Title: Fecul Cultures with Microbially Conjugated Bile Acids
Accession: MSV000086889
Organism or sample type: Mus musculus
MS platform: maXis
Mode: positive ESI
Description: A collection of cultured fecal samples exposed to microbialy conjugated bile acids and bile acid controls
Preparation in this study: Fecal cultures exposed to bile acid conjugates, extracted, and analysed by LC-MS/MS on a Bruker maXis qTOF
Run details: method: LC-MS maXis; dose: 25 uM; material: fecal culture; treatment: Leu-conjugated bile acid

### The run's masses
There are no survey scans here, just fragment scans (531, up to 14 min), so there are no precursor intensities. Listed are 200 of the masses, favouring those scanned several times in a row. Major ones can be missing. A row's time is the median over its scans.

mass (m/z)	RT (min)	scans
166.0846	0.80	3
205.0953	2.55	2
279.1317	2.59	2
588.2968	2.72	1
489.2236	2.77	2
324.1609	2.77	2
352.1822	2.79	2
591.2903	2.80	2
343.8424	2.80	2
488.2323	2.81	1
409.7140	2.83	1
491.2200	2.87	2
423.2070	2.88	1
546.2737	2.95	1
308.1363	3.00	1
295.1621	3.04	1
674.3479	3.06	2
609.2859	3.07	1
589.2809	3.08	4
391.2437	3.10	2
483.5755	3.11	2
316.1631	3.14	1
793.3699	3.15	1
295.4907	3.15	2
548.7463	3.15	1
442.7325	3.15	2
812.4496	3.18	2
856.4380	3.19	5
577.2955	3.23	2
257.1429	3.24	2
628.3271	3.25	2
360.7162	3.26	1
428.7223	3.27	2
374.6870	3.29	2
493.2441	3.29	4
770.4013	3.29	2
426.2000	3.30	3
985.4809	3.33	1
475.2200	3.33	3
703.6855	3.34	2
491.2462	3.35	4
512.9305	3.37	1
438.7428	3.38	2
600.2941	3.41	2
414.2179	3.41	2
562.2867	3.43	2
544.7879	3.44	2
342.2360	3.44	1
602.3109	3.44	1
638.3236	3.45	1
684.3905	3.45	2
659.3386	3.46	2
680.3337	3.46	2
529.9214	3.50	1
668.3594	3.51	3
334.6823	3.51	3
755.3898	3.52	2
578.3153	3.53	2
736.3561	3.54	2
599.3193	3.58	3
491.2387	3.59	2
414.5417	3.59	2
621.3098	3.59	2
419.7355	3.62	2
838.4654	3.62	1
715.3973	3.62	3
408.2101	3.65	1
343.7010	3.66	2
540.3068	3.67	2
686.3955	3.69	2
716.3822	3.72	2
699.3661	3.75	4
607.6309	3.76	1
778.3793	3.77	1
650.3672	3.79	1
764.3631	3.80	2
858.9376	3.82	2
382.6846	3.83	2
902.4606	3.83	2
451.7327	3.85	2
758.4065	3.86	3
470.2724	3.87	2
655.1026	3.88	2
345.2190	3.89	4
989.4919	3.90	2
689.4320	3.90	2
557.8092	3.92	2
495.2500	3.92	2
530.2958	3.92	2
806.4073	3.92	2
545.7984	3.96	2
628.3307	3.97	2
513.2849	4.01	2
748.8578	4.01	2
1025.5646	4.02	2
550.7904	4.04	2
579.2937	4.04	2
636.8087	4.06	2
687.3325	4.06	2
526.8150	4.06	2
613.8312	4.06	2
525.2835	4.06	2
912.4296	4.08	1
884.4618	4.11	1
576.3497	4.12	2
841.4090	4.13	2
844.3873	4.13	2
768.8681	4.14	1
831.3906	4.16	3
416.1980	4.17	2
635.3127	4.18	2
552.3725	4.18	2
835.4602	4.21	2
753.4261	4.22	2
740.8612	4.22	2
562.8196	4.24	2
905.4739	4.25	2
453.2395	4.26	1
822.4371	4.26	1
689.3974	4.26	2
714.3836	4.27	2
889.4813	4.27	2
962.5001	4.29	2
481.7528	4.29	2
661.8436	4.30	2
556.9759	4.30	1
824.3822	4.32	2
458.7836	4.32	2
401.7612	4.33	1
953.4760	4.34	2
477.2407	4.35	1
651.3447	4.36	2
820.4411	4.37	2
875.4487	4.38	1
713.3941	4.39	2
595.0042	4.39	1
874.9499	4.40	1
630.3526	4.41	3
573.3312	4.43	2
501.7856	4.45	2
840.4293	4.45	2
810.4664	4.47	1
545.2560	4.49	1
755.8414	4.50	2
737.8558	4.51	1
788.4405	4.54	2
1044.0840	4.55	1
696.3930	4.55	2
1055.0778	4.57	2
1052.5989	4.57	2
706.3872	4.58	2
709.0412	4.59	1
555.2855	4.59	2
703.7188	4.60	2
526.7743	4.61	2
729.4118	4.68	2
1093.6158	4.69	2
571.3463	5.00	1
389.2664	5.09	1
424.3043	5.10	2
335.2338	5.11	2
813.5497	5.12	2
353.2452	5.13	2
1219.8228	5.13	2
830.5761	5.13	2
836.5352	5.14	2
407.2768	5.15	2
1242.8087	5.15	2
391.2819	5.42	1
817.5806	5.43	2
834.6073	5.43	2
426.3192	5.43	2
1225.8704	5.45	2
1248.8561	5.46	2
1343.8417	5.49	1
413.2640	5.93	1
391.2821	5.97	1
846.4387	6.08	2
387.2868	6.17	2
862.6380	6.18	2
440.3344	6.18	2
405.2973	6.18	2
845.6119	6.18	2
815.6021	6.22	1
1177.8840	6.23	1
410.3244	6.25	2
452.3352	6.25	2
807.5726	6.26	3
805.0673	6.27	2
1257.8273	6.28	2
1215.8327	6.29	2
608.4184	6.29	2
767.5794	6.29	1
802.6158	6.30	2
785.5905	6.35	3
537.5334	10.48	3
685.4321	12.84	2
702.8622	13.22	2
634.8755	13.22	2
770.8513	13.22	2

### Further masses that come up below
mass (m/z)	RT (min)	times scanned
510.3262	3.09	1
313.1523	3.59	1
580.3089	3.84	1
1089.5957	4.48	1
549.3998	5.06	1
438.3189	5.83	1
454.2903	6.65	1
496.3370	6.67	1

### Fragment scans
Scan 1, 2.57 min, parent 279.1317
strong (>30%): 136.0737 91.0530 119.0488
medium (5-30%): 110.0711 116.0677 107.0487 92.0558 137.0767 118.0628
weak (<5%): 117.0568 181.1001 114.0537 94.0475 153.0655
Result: tyrosyl-proline, NC(Cc1ccc(O)cc1)C(=O)N1CCCC1C(=O)O or a close isomer (C14H18N2O4, [M+H]+). Class: Carboxylic acids and derivatives.
Peak assignments: 136.0737 C8H10NO+; 119.0488 C8H7O+; 118.0628 C8H8N+; 107.0487 C7H7O+; 91.0530 C7H7+

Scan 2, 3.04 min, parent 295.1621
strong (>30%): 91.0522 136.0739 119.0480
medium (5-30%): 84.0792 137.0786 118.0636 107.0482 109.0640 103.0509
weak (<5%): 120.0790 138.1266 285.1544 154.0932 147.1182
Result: [M+H]+ of C15H22N2O4; probably H-Tyr-Leu-OH, CC(C)CC(NC(=O)C(N)Cc1ccc(O)cc1)C(=O)O or a near isomer. A better scan would help confirm this.
Peak assignments: 136.0739 C8H10NO+; 120.0790 C8H10N+; 119.0480 C8H7O+; 118.0636 C8H8N+; 109.0640 C7H9O+; 107.0482 C7H7O+; 103.0509 C3H7N2O2+; 91.0522 C7H7+; 84.0792 C5H10N+
Structure candidates for C15H22N2O4 [M+H]+, most likely first: 29% H-Tyr-Leu-OH, CC(C)CC(NC(=O)C(N)Cc1ccc(O)cc1)C(=O)O; 7% H-Tyr-Ile-OH, CCC(C)C(NC(=O)C(N)Cc1ccc(O)cc1)C(=O)O; 64% other

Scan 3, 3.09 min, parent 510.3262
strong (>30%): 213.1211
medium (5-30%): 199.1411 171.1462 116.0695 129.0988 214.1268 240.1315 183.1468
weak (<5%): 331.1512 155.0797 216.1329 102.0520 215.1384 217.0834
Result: [M+H]+ of C25H43N5O6; probably CC(C)C(N)C(=O)NC(C(=O)NC(C(=O)N1CCCC1C(=O)N1CCCC1C(=O)O)C(C)C)C(C)C or a near isomer. Class: Polypeptides.
Peak assignments: 240.1315 C11H18N3O3+; 216.1329 C9H18N3O3+; 213.1211 C10H17N2O3+; 199.1411 C10H19N2O2+; 183.1468 C10H19N2O+; 155.0797 C7H11N2O2+; 116.0695 C5H10NO2+

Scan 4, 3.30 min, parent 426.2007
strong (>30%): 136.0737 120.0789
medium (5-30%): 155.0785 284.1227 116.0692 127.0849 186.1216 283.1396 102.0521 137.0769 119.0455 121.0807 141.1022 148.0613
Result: [M+H]+ of C23H27N3O5; a weak lead is Phe-Tyr-Pro, NC(Cc1ccccc1)C(=O)NC(Cc1ccc(O)cc1)C(=O)N1CCCC1C(=O)O or something close to it. Class: Carboxylic acids and derivatives.
Peak assignments: 283.1396 C17H19N2O2+; 186.1216 C8H16N3O2+; 155.0785 C7H11N2O2+; 141.1022 C7H13N2O+; 136.0737 C8H10NO+; 127.0849 C6H11N2O+; 120.0789 C8H10N+; 119.0455 C3H7N2O3+; 116.0692 C5H10NO2+

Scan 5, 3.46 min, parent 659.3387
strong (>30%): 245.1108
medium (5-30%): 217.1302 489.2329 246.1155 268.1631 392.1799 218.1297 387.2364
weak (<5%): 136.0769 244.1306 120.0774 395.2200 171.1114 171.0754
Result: [M+H]+ of C32H46N6O9; probably CC(NC(=O)C(N)C(C)C)C(=O)N1CCCC1C(=O)NC(Cc1ccccc1)C(=O)N1CCCC1C(=O)NC(CCC(=O)O)C(=O)O or a near isomer. Class: Carboxylic acids and derivatives.
Peak assignments: 268.1631 C13H22N3O3+; 244.1306 C15H18NO2+

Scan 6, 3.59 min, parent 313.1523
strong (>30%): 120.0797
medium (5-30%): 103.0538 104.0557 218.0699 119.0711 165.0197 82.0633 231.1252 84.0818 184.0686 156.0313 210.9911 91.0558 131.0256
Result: [M+H]+ of C18H20N2O3; probably Phe-Phe, NC(Cc1ccccc1)C(=O)NC(Cc1ccccc1)C(=O)O or a near isomer. Class: Carboxylic acids and derivatives.
Peak assignments: 120.0797 C8H10N+; 103.0538 C8H7+; 82.0633 C5H8N+

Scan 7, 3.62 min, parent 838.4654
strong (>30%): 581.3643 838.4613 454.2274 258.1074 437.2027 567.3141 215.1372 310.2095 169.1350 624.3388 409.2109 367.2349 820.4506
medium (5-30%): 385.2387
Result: [M+H]+ of C38H63N9O12; a weak lead is CC(C)CC(NC(=O)C(NC(=O)C1CCCN1C(=O)C(CCC(=O)O)NC(=O)C(N)CCC(N)=O)C(C)C)C(=O)NCC(=O)N1CCCC1C(=O)NC(C(=O)O)C(C)C or something close to it.
Peak assignments: 838.4613 C38H64N9O12+ precursor; 820.4506 C38H62N9O11+; 215.1372 C10H19N2O3+
Structure candidates for C38H63N9O12 [M+H]+, most likely first: 30% CC(C)CC(NC(=O)C(NC(=O)C1CCCN1C(=O)C(CCC(=O)O)NC(=O)C(N)CCC(N)=O)C(C)C)C(=O)NCC(=O)N1CCCC1C(=O)NC(C(=O)O)C(C)C; 70% other

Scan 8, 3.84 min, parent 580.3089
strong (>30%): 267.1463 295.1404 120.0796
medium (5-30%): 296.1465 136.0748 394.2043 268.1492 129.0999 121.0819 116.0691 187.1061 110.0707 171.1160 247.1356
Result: [M+H]+ of C31H41N5O6; probably CC(NC(=O)C(NC(=O)C(Cc1ccccc1)NC(=O)C(N)Cc1ccccc1)C(C)C)C(=O)N1CCCC1C(=O)O or a near isomer. Class: Polypeptides.
Peak assignments: 394.2043 C18H28N5O5+; 267.1463 C17H19N2O+; 247.1356 C9H19N4O4+; 187.1061 C8H15N2O3+; 171.1160 C13H15+; 136.0748 C8H10NO+; 120.0796 C8H10N+; 116.0691 C5H10NO2+; 110.0707 C5H8N3+

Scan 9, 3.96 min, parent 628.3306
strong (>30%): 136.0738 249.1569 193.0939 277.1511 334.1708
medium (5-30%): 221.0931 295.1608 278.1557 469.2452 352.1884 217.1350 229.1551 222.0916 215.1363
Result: [M+H]+ of C32H45N5O8; a weak lead is CC(C)CC(NC(=O)C(Cc1ccc(O)cc1)NC(=O)CNC(=O)C(CC(C)C)NC(=O)C(N)Cc1ccc(O)cc1)C(=O)O or something close to it. Class: Polypeptides.
Peak assignments: 352.1884 C22H26NO3+; 249.1569 C14H21N2O2+; 222.0916 C15H12NO+; 221.0931 C16H13O+; 215.1363 C10H19N2O3+; 136.0738 C8H10NO+
Structure candidates for C32H45N5O8 [M+H]+, most likely first: 41% CC(C)CC(NC(=O)C(Cc1ccc(O)cc1)NC(=O)CNC(=O)C(CC(C)C)NC(=O)C(N)Cc1ccc(O)cc1)C(=O)O; 5% CCC(C)C(NC(=O)C(N)Cc1ccc(O)cc1)C(=O)NCC(=O)NC(Cc1ccc(O)cc1)C(=O)NC(CC(C)C)C(=O)O (in silico); 54% other

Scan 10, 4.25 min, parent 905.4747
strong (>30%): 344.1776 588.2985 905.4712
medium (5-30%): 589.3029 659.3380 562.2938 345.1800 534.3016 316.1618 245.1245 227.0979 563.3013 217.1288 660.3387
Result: [M+H]+ of C46H64N8O11; a weak lead is CC(NC(=O)C(NC(=O)C(N)Cc1ccccc1)C(C)C)C(=O)N1CCCC1C(=O)NC(Cc1ccccc1)C(=O)N1CCCC1C(=O)NC(CCC(=O)O)C(=O)NC(C(=O)O)C(C)C or something close to it. Class: Carboxylic acids and derivatives.
Peak assignments: 905.4712 C46H65N8O11+ precursor; 217.1288 C8H17N4O3+

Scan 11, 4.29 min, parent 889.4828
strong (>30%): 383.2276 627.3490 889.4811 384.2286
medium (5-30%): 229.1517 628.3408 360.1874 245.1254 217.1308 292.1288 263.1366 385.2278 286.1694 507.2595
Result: [M+H]+ of C46H64N8O10; a weak lead is CCC(C)C(NC(=O)C1CCCN1C(=O)CNC(=O)C1CCCN1C(=O)C(Cc1ccccc1)NC(=O)C1CCCN1C(=O)C(Cc1ccc(O)cc1)NC(=O)C(N)C(C)C)C(=O)O or something close to it. Class: Carboxylic acids and derivatives.
Peak assignments: 889.4811 C46H65N8O10+ precursor; 286.1694 C8H24N5O6+; 217.1308 C13H17N2O+
Structure candidates for C46H64N8O10 [M+H]+, most likely first: 38% CCC(C)C(NC(=O)C1CCCN1C(=O)CNC(=O)C1CCCN1C(=O)C(Cc1ccccc1)NC(=O)C1CCCN1C(=O)C(Cc1ccc(O)cc1)NC(=O)C(N)C(C)C)C(=O)O; 62% other

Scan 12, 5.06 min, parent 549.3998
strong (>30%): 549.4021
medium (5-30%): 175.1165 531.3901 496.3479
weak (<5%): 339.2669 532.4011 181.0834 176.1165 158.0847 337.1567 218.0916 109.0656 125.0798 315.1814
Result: [M+H]+ of C30H52N4O5; probably Arg-UDCA, CC(CCC(=O)NC(CCCNC(=N)N)C(=O)O)C1CCC2C3C(O)CC4CC(O)CCC4(C)C3CCC12C or a near isomer. Class: Steroids and steroid derivatives. A better scan would help confirm this.
Peak assignments: 549.4021 C30H53N4O5+ precursor; 531.3901 C30H51N4O4+; 496.3479 C30H46N3O3+; 339.2669 C24H35O+; 218.0916 C11H12N3O2+; 181.0834 C10H13O3+; 176.1165 C10H14N3+; 175.1165 C6H15N4O2+; 125.0798 C5H9N4+
Structure candidates for C30H52N4O5 [M+H]+, most likely first: 8% Arg-UDCA, CC(CCC(=O)NC(CCCNC(=N)N)C(=O)O)C1CCC2C3C(O)CC4CC(O)CCC4(C)C3CCC12C; 4% Arg-DCA, CC(CCC(=O)NC(CCCNC(=N)N)C(=O)O)C1CCC2C3CCC4CC(O)CCC4(C)C3CC(O)C12C; 88% other

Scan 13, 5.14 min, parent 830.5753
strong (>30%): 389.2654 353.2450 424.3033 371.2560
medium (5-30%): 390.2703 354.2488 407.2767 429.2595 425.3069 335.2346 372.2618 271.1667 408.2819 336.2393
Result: Likely 3-alpha-7-beta-12-keto, CC(CCC(=O)O)C1CCC2C3C(O)CC4CC(O)CCC4(C)C3CC(=O)C12C (C24H38O5, [2M+NH4]+). Class: Steroids and steroid derivatives. Another ion of the same compound would help confirm this.
Peak assignments: 429.2595 C26H37O5+; 424.3033 C24H42NO5+; 407.2767 C24H39O5+; 389.2654 C24H37O4+; 371.2560 C24H35O3+; 353.2450 C24H33O2+; 335.2346 C24H31O+; 271.1667 C18H23O2+

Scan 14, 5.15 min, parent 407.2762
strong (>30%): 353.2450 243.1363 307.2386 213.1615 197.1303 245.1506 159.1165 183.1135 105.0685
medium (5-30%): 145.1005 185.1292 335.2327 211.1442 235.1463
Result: Elutes with scan 13, and together they fit one molecule, C24H38O5, as [2M+NH4]+ there and [M+H]+ here. Formula C24H38O5, ion [M+H]+. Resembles 3-alpha-7-beta-12-keto (C1C(O)CCC2(C)C1CC(O)C1C2CC(=O)C2(C)C(C(C)CCC(=O)O)CCC12) but not peak for peak; possibly an isomer. (Steroids and steroid derivatives).
Peak assignments: 353.2450 C24H33O2+; 335.2327 C24H31O+; 307.2386 C23H31+; 245.1506 C16H21O2+; 213.1615 C16H21+; 211.1442 C16H19+; 197.1303 C15H17+; 185.1292 C14H17+; 183.1135 C14H15+; 159.1165 C12H15+; 145.1005 C11H13+; 105.0685 C8H9+

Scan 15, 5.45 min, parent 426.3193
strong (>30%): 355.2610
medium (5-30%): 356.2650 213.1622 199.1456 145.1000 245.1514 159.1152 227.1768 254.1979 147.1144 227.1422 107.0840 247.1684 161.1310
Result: Neutral formula C24H40O5 ([M+NH4]+); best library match cholic acid, SMILES CC(CCC(=O)O)C1CCC2C3C(O)CC4CC(O)CCC4(C)C3CC(O)C12C. (Lipids and lipid-like molecules > Steroids and steroid derivatives).
Peak assignments: 355.2610 C24H35O2+; 227.1768 C17H23+; 227.1422 C16H19O+; 213.1622 C16H21+; 199.1456 C15H19+; 161.1310 C12H17+; 159.1152 C12H15+; 147.1144 C11H15+; 145.1000 C11H13+; 107.0840 C8H11+

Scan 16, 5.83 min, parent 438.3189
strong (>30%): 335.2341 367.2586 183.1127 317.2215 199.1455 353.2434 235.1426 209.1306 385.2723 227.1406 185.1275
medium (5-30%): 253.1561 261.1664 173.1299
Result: [M+NH4]+ of C25H40O5; best candidate, uncertain: COC(=O)CCC(C)C1CCC2C3C(=O)CC4CC(O)CCC4(C)C3CC(O)C12C. Class: Steroids and steroid derivatives.
Peak assignments: 385.2723 C25H37O3+; 367.2586 C25H35O2+; 353.2434 C24H33O2+; 335.2341 C24H31O+; 261.1664 C13H25O5+; 227.1406 C16H19O+; 209.1306 C16H17+; 199.1455 C15H19+; 173.1299 C13H17+
Structure candidates for C25H40O5 [M+NH4]+, most likely first: 61% COC(=O)CCC(C)C1CCC2C3C(=O)CC4CC(O)CCC4(C)C3CC(O)C12C; 39% other

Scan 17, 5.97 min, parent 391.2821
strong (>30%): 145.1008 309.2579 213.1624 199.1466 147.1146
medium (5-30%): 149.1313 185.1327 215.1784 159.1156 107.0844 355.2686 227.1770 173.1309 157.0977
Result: [M+H]+ of C24H38O4. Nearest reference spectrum 12-Ketolithocholic acid, CC(CCC(=O)O)C1CCC2C3CCC4CC(O)CCC4(C)C3CC(=O)C12C; the fit is partial, so an isomer is as likely. (Lipids and lipid-like molecules / Steroids and steroid derivatives).
Peak assignments: 309.2579 C23H33+; 227.1770 C17H23+; 215.1784 C16H23+; 213.1624 C16H21+; 199.1466 C15H19+; 185.1327 C14H17+; 173.1309 C13H17+; 159.1156 C12H15+; 149.1313 C11H17+; 147.1146 C11H15+; 145.1008 C11H13+; 107.0844 C8H11+

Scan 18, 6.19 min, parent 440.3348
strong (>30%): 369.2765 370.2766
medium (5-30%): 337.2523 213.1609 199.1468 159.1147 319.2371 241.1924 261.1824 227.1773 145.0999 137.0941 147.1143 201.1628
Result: [M+NH4]+ of C25H42O5; probably Cholic Acid, Methyl Ester, COC(=O)CCC(C)C1CCC2C3C(O)CC4CC(O)CCC4(C)C3CC(O)C12C or a near isomer. Class: Steroids and steroid derivatives.
Peak assignments: 369.2765 C25H37O2+; 337.2523 C24H33O+; 241.1924 C18H25+; 227.1773 C17H23+; 213.1609 C16H21+; 201.1628 C15H21+; 199.1468 C15H19+; 159.1147 C12H15+; 147.1143 C11H15+; 145.0999 C11H13+; 137.0941 C9H13O+
Structure candidates for C25H42O5 [M+NH4]+, most likely first: 26% Cholic Acid, Methyl Ester, COC(=O)CCC(C)C1CCC2C3C(O)CC4CC(O)CCC4(C)C3CC(O)C12C; 6% CC(CC(C)C1CCC2C3C(O)CC4CC(O)CCC4(C)C3CC(O)C12C)C(=O)O; 3% COC(=O)CCC(C)C1CC(O)C2C3C(O)CC4CC(O)CCC4(C)C3CCC12C; 65% other

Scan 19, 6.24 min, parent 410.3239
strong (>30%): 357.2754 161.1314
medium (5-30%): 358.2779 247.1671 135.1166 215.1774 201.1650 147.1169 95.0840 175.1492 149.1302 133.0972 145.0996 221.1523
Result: Level 3: C24H40O4 | [M+NH4]+ | Deoxycholic acid or isomer | CC(CCC(=O)O)C1CCC2C3CCC4CC(O)CCC4(C)C3CC(O)C12C Alternative with the same formula: ChenoDeoxyCholic acid (CC(CCC(=O)O)C1CCC2C3C(O)CC4CC(O)CCC4(C)C3CCC12C). (Lipids and lipid-like molecules > Steroids and steroid derivatives).
Peak assignments: 357.2754 C24H37O2+; 221.1523 C14H21O2+; 215.1774 C16H23+; 161.1314 C12H17+; 149.1302 C11H17+; 147.1169 C11H15+; 145.0996 C11H13+; 135.1166 C10H15+; 95.0840 C7H11+

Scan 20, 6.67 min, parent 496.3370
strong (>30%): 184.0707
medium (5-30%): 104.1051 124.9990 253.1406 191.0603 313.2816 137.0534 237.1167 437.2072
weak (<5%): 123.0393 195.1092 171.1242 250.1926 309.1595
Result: lysophosphatidylcholine; LPC 16:0; C24H50NO7P; [M+H]+.
Peak assignments: 253.1406 C14H21O4+; 184.0707 C5H15NO4P+; 124.9990 C2H6O4P+; 104.1051 C5H14NO+

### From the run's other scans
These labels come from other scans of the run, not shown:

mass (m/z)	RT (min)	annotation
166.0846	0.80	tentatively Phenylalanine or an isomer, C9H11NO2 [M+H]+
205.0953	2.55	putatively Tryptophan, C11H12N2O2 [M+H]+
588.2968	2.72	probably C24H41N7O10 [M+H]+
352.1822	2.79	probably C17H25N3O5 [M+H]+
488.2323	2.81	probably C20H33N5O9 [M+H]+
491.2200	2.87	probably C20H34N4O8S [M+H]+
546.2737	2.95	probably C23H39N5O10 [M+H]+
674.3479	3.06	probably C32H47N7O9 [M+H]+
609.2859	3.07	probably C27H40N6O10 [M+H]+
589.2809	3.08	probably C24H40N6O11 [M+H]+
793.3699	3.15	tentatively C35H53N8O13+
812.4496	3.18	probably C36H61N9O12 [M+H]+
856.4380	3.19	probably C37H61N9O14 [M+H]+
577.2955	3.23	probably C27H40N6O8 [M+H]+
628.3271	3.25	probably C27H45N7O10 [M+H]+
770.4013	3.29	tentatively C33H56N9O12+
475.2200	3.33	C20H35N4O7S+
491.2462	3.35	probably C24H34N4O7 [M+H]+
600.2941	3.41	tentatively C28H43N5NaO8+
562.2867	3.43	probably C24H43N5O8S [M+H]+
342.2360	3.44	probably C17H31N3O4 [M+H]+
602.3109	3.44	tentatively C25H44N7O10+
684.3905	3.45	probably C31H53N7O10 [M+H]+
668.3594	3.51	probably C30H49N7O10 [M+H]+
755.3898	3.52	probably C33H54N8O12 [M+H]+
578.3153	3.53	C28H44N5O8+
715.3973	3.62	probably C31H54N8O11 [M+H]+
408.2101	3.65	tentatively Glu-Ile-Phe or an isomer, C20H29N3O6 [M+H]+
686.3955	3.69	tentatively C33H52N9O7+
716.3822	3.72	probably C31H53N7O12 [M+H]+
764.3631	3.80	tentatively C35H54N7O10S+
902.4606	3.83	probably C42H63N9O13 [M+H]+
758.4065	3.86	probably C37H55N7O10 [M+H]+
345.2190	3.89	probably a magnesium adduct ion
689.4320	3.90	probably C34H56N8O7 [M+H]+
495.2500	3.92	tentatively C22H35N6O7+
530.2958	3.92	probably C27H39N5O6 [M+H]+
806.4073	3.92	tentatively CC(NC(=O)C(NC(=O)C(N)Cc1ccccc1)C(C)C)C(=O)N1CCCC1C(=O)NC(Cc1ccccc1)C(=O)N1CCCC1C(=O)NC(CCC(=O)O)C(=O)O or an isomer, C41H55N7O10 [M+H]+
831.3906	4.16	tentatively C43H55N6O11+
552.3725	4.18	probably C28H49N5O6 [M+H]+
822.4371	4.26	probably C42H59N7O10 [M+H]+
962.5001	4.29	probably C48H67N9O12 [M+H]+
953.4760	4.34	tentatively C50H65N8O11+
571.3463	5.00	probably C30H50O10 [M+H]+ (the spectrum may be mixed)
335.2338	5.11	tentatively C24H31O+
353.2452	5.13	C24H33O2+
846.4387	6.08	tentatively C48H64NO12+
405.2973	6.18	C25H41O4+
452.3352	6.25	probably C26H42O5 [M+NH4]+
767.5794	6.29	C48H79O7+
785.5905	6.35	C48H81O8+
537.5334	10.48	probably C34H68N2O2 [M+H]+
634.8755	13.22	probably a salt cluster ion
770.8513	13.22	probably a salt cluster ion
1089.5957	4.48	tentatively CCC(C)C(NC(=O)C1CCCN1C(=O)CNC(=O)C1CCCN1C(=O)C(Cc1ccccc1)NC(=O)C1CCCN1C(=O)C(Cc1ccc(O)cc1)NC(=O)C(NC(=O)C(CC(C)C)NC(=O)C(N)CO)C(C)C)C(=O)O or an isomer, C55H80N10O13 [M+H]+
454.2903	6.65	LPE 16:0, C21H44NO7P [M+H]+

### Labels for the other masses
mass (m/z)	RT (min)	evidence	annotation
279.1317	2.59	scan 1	tyrosyl-proline or an isomer, C14H18N2O4 [M+H]+
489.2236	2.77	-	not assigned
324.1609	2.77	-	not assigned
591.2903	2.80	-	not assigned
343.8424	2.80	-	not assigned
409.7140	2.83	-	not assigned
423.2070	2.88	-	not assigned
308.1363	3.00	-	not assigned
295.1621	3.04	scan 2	likely H-Tyr-Leu-OH or an isomer, C15H22N2O4 [M+H]+
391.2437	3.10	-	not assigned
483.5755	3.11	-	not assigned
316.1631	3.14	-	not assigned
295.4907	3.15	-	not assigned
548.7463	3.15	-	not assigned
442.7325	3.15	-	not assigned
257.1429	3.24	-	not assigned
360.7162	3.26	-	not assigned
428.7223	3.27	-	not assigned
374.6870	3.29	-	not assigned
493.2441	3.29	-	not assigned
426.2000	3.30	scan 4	tentatively Phe-Tyr-Pro or an isomer, C23H27N3O5 [M+H]+
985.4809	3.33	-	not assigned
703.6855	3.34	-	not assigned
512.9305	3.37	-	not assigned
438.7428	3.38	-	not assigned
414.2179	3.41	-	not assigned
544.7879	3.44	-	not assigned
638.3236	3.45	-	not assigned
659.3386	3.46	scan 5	likely CC(NC(=O)C(N)C(C)C)C(=O)N1CCCC1C(=O)NC(Cc1ccccc1)C(=O)N1CCCC1C(=O)NC(CCC(=O)O)C(=O)O or an isomer, C32H46N6O9 [M+H]+
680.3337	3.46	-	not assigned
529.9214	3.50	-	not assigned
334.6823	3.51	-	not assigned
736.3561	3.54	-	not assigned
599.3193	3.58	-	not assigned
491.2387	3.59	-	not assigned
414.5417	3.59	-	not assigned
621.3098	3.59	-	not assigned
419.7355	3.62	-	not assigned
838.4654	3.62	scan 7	tentatively CC(C)CC(NC(=O)C(NC(=O)C1CCCN1C(=O)C(CCC(=O)O)NC(=O)C(N)CCC(N)=O)C(C)C)C(=O)NCC(=O)N1CCCC1C(=O)NC(C(=O)O)C(C)C or an isomer, C38H63N9O12 [M+H]+
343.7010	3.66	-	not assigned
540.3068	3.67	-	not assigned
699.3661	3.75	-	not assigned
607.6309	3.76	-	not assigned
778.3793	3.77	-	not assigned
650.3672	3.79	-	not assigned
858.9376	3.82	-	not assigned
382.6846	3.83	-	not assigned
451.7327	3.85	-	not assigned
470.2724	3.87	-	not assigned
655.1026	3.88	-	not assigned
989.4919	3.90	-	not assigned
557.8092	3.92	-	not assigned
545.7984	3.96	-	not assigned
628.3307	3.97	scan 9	tentatively CC(C)CC(NC(=O)C(Cc1ccc(O)cc1)NC(=O)CNC(=O)C(CC(C)C)NC(=O)C(N)Cc1ccc(O)cc1)C(=O)O or an isomer, C32H45N5O8 [M+H]+
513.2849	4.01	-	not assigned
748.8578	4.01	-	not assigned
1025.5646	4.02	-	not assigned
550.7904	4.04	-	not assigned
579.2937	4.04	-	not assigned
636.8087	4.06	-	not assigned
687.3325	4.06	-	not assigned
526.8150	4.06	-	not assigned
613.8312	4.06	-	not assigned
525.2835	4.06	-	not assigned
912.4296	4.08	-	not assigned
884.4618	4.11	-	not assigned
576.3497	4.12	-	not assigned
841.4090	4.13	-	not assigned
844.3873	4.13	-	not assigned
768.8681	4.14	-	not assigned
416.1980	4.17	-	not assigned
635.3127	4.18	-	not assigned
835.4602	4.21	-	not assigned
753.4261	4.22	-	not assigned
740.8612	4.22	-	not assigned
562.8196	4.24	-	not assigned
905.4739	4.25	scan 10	tentatively CC(NC(=O)C(NC(=O)C(N)Cc1ccccc1)C(C)C)C(=O)N1CCCC1C(=O)NC(Cc1ccccc1)C(=O)N1CCCC1C(=O)NC(CCC(=O)O)C(=O)NC(C(=O)O)C(C)C or an isomer, C46H64N8O11 [M+H]+
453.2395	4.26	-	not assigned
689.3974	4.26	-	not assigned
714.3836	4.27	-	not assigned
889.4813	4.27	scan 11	tentatively CCC(C)C(NC(=O)C1CCCN1C(=O)CNC(=O)C1CCCN1C(=O)C(Cc1ccccc1)NC(=O)C1CCCN1C(=O)C(Cc1ccc(O)cc1)NC(=O)C(N)C(C)C)C(=O)O or an isomer, C46H64N8O10 [M+H]+
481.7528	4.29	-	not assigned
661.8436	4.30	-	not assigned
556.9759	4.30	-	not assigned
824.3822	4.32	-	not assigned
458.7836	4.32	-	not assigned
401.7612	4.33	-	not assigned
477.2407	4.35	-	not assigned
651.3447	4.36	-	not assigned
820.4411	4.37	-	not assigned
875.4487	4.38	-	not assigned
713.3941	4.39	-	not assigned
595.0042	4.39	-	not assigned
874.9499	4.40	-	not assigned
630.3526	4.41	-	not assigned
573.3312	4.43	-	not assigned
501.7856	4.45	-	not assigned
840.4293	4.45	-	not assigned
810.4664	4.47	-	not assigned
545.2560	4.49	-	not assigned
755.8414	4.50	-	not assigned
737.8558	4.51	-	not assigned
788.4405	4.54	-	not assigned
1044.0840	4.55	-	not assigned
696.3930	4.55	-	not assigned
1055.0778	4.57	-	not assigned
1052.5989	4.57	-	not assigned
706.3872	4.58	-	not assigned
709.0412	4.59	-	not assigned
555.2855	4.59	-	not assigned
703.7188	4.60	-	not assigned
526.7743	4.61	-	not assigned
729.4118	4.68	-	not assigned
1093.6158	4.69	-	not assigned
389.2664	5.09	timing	probably [M+H-H2O]+ of the molecule that gives 830.5761 (likely 3-alpha-7-beta-12-keto)
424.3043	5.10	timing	probably [M+NH4]+ of the molecule that gives 830.5761 (likely 3-alpha-7-beta-12-keto)
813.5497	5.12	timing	probably [2M+H]+ of the molecule that gives 830.5761 (likely 3-alpha-7-beta-12-keto)
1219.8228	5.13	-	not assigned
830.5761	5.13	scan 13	likely 3-alpha-7-beta-12-keto, C24H38O5 [2M+NH4]+
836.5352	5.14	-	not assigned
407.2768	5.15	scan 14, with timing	probably [M+H]+ of the molecule that gives 830.5761 (likely 3-alpha-7-beta-12-keto)
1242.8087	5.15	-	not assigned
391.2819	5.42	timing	probably [M+H-H2O]+ of the molecule that gives 426.3192 (putatively cholic acid)
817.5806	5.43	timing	probably [2M+H]+ of the molecule that gives 426.3192 (putatively cholic acid)
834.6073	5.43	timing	probably [2M+NH4]+ of the molecule that gives 426.3192 (putatively cholic acid)
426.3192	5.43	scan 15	putatively cholic acid, C24H40O5 [M+NH4]+
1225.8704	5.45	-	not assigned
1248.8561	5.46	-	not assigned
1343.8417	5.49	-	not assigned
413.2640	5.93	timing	probably [M+Na]+ of the molecule that gives 391.2821 (tentatively 12-Ketolithocholic acid or an isomer)
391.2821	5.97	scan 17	tentatively 12-Ketolithocholic acid or an isomer, C24H38O4 [M+H]+
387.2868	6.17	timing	probably [M+H-2H2O]+ of the molecule that gives 440.3344 (likely Cholic Acid, Methyl Ester or an isomer)
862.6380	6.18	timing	probably [2M+NH4]+ of the molecule that gives 440.3344 (likely Cholic Acid, Methyl Ester or an isomer)
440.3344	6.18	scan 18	likely Cholic Acid, Methyl Ester or an isomer, C25H42O5 [M+NH4]+
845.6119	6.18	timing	probably [2M+H]+ of the molecule that gives 440.3344 (likely Cholic Acid, Methyl Ester or an isomer)
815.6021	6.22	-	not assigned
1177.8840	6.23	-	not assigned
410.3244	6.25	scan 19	tentatively Deoxycholic acid or an isomer, C24H40O4 [M+NH4]+
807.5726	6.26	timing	probably [2M+Na]+ of the molecule that gives 410.3244 (tentatively Deoxycholic acid or an isomer)
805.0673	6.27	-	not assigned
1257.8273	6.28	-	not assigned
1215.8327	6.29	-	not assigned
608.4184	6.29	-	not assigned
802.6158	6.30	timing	probably [2M+NH4]+ of the molecule that gives 410.3244 (tentatively Deoxycholic acid or an isomer)
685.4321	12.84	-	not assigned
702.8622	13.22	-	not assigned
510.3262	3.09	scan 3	likely CC(C)C(N)C(=O)NC(C(=O)NC(C(=O)N1CCCC1C(=O)N1CCCC1C(=O)O)C(C)C)C(C)C or an isomer, C25H43N5O6 [M+H]+
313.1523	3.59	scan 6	likely Phe-Phe or an isomer, C18H20N2O3 [M+H]+
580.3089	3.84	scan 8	likely CC(NC(=O)C(NC(=O)C(Cc1ccccc1)NC(=O)C(N)Cc1ccccc1)C(C)C)C(=O)N1CCCC1C(=O)O or an isomer, C31H41N5O6 [M+H]+
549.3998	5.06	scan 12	likely Arg-UDCA or an isomer, C30H52N4O5 [M+H]+
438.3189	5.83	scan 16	tentatively COC(=O)CCC(C)C1CCC2C3C(=O)CC4CC(O)CCC4(C)C3CC(O)C12C, C25H40O5 [M+NH4]+
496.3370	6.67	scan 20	LPC 16:0, C24H50NO7P [M+H]+

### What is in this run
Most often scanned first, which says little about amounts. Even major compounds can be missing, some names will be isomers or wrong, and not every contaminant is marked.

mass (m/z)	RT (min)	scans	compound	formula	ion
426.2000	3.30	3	tentatively Phe-Tyr-Pro or an isomer	C23H27N3O5	[M+H]+
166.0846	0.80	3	tentatively Phenylalanine or an isomer	C9H11NO2	[M+H]+
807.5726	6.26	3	tentatively Deoxycholic acid or an isomer	C24H40O4	probably [2M+Na]+
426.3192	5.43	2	putatively cholic acid	C24H40O5	[M+NH4]+
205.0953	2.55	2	putatively Tryptophan	C11H12N2O2	[M+H]+
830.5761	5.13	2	likely 3-alpha-7-beta-12-keto	C24H38O5	[2M+NH4]+
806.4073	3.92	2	tentatively CC(NC(=O)C(NC(=O)C(N)Cc1ccccc1)C(C)C)C(=O)N1CCCC1C(=O)NC(Cc1ccccc1)C(=O)N1CCCC1C(=O)NC(CCC(=O)O)C(=O)O or an isomer	C41H55N7O10	[M+H]+
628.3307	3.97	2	tentatively CC(C)CC(NC(=O)C(Cc1ccc(O)cc1)NC(=O)CNC(=O)C(CC(C)C)NC(=O)C(N)Cc1ccc(O)cc1)C(=O)O or an isomer	C32H45N5O8	[M+H]+
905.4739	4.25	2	tentatively CC(NC(=O)C(NC(=O)C(N)Cc1ccccc1)C(C)C)C(=O)N1CCCC1C(=O)NC(Cc1ccccc1)C(=O)N1CCCC1C(=O)NC(CCC(=O)O)C(=O)NC(C(=O)O)C(C)C or an isomer	C46H64N8O11	[M+H]+
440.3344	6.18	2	likely Cholic Acid, Methyl Ester or an isomer	C25H42O5	[M+NH4]+
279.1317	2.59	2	tyrosyl-proline or an isomer	C14H18N2O4	[M+H]+
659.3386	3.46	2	likely CC(NC(=O)C(N)C(C)C)C(=O)N1CCCC1C(=O)NC(Cc1ccccc1)C(=O)N1CCCC1C(=O)NC(CCC(=O)O)C(=O)O or an isomer	C32H46N6O9	[M+H]+
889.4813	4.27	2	tentatively CCC(C)C(NC(=O)C1CCCN1C(=O)CNC(=O)C1CCCN1C(=O)C(Cc1ccccc1)NC(=O)C1CCCN1C(=O)C(Cc1ccc(O)cc1)NC(=O)C(N)C(C)C)C(=O)O or an isomer	C46H64N8O10	[M+H]+
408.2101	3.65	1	tentatively Glu-Ile-Phe or an isomer	C20H29N3O6	[M+H]+
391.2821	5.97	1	tentatively 12-Ketolithocholic acid or an isomer	C24H38O4	[M+H]+
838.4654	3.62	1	tentatively CC(C)CC(NC(=O)C(NC(=O)C1CCCN1C(=O)C(CCC(=O)O)NC(=O)C(N)CCC(N)=O)C(C)C)C(=O)NCC(=O)N1CCCC1C(=O)NC(C(=O)O)C(C)C or an isomer	C38H63N9O12	[M+H]+
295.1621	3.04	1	likely H-Tyr-Leu-OH or an isomer	C15H22N2O4	[M+H]+
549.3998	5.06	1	likely Arg-UDCA or an isomer	C30H52N4O5	[M+H]+
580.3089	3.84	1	likely CC(NC(=O)C(NC(=O)C(Cc1ccccc1)NC(=O)C(N)Cc1ccccc1)C(C)C)C(=O)N1CCCC1C(=O)O or an isomer	C31H41N5O6	[M+H]+
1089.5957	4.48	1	tentatively CCC(C)C(NC(=O)C1CCCN1C(=O)CNC(=O)C1CCCN1C(=O)C(Cc1ccccc1)NC(=O)C1CCCN1C(=O)C(Cc1ccc(O)cc1)NC(=O)C(NC(=O)C(CC(C)C)NC(=O)C(N)CO)C(C)C)C(=O)O or an isomer	C55H80N10O13	[M+H]+
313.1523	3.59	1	likely Phe-Phe or an isomer	C18H20N2O3	[M+H]+
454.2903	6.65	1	LPE 16:0	C21H44NO7P	[M+H]+
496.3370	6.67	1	LPC 16:0	C24H50NO7P	[M+H]+
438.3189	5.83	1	tentatively COC(=O)CCC(C)C1CCC2C3C(=O)CC4CC(O)CCC4(C)C3CC(O)C12C	C25H40O5	[M+NH4]+
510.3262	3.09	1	likely CC(C)C(N)C(=O)NC(C(=O)NC(C(=O)N1CCCC1C(=O)N1CCCC1C(=O)O)C(C)C)C(C)C or an isomer	C25H43N5O6	[M+H]+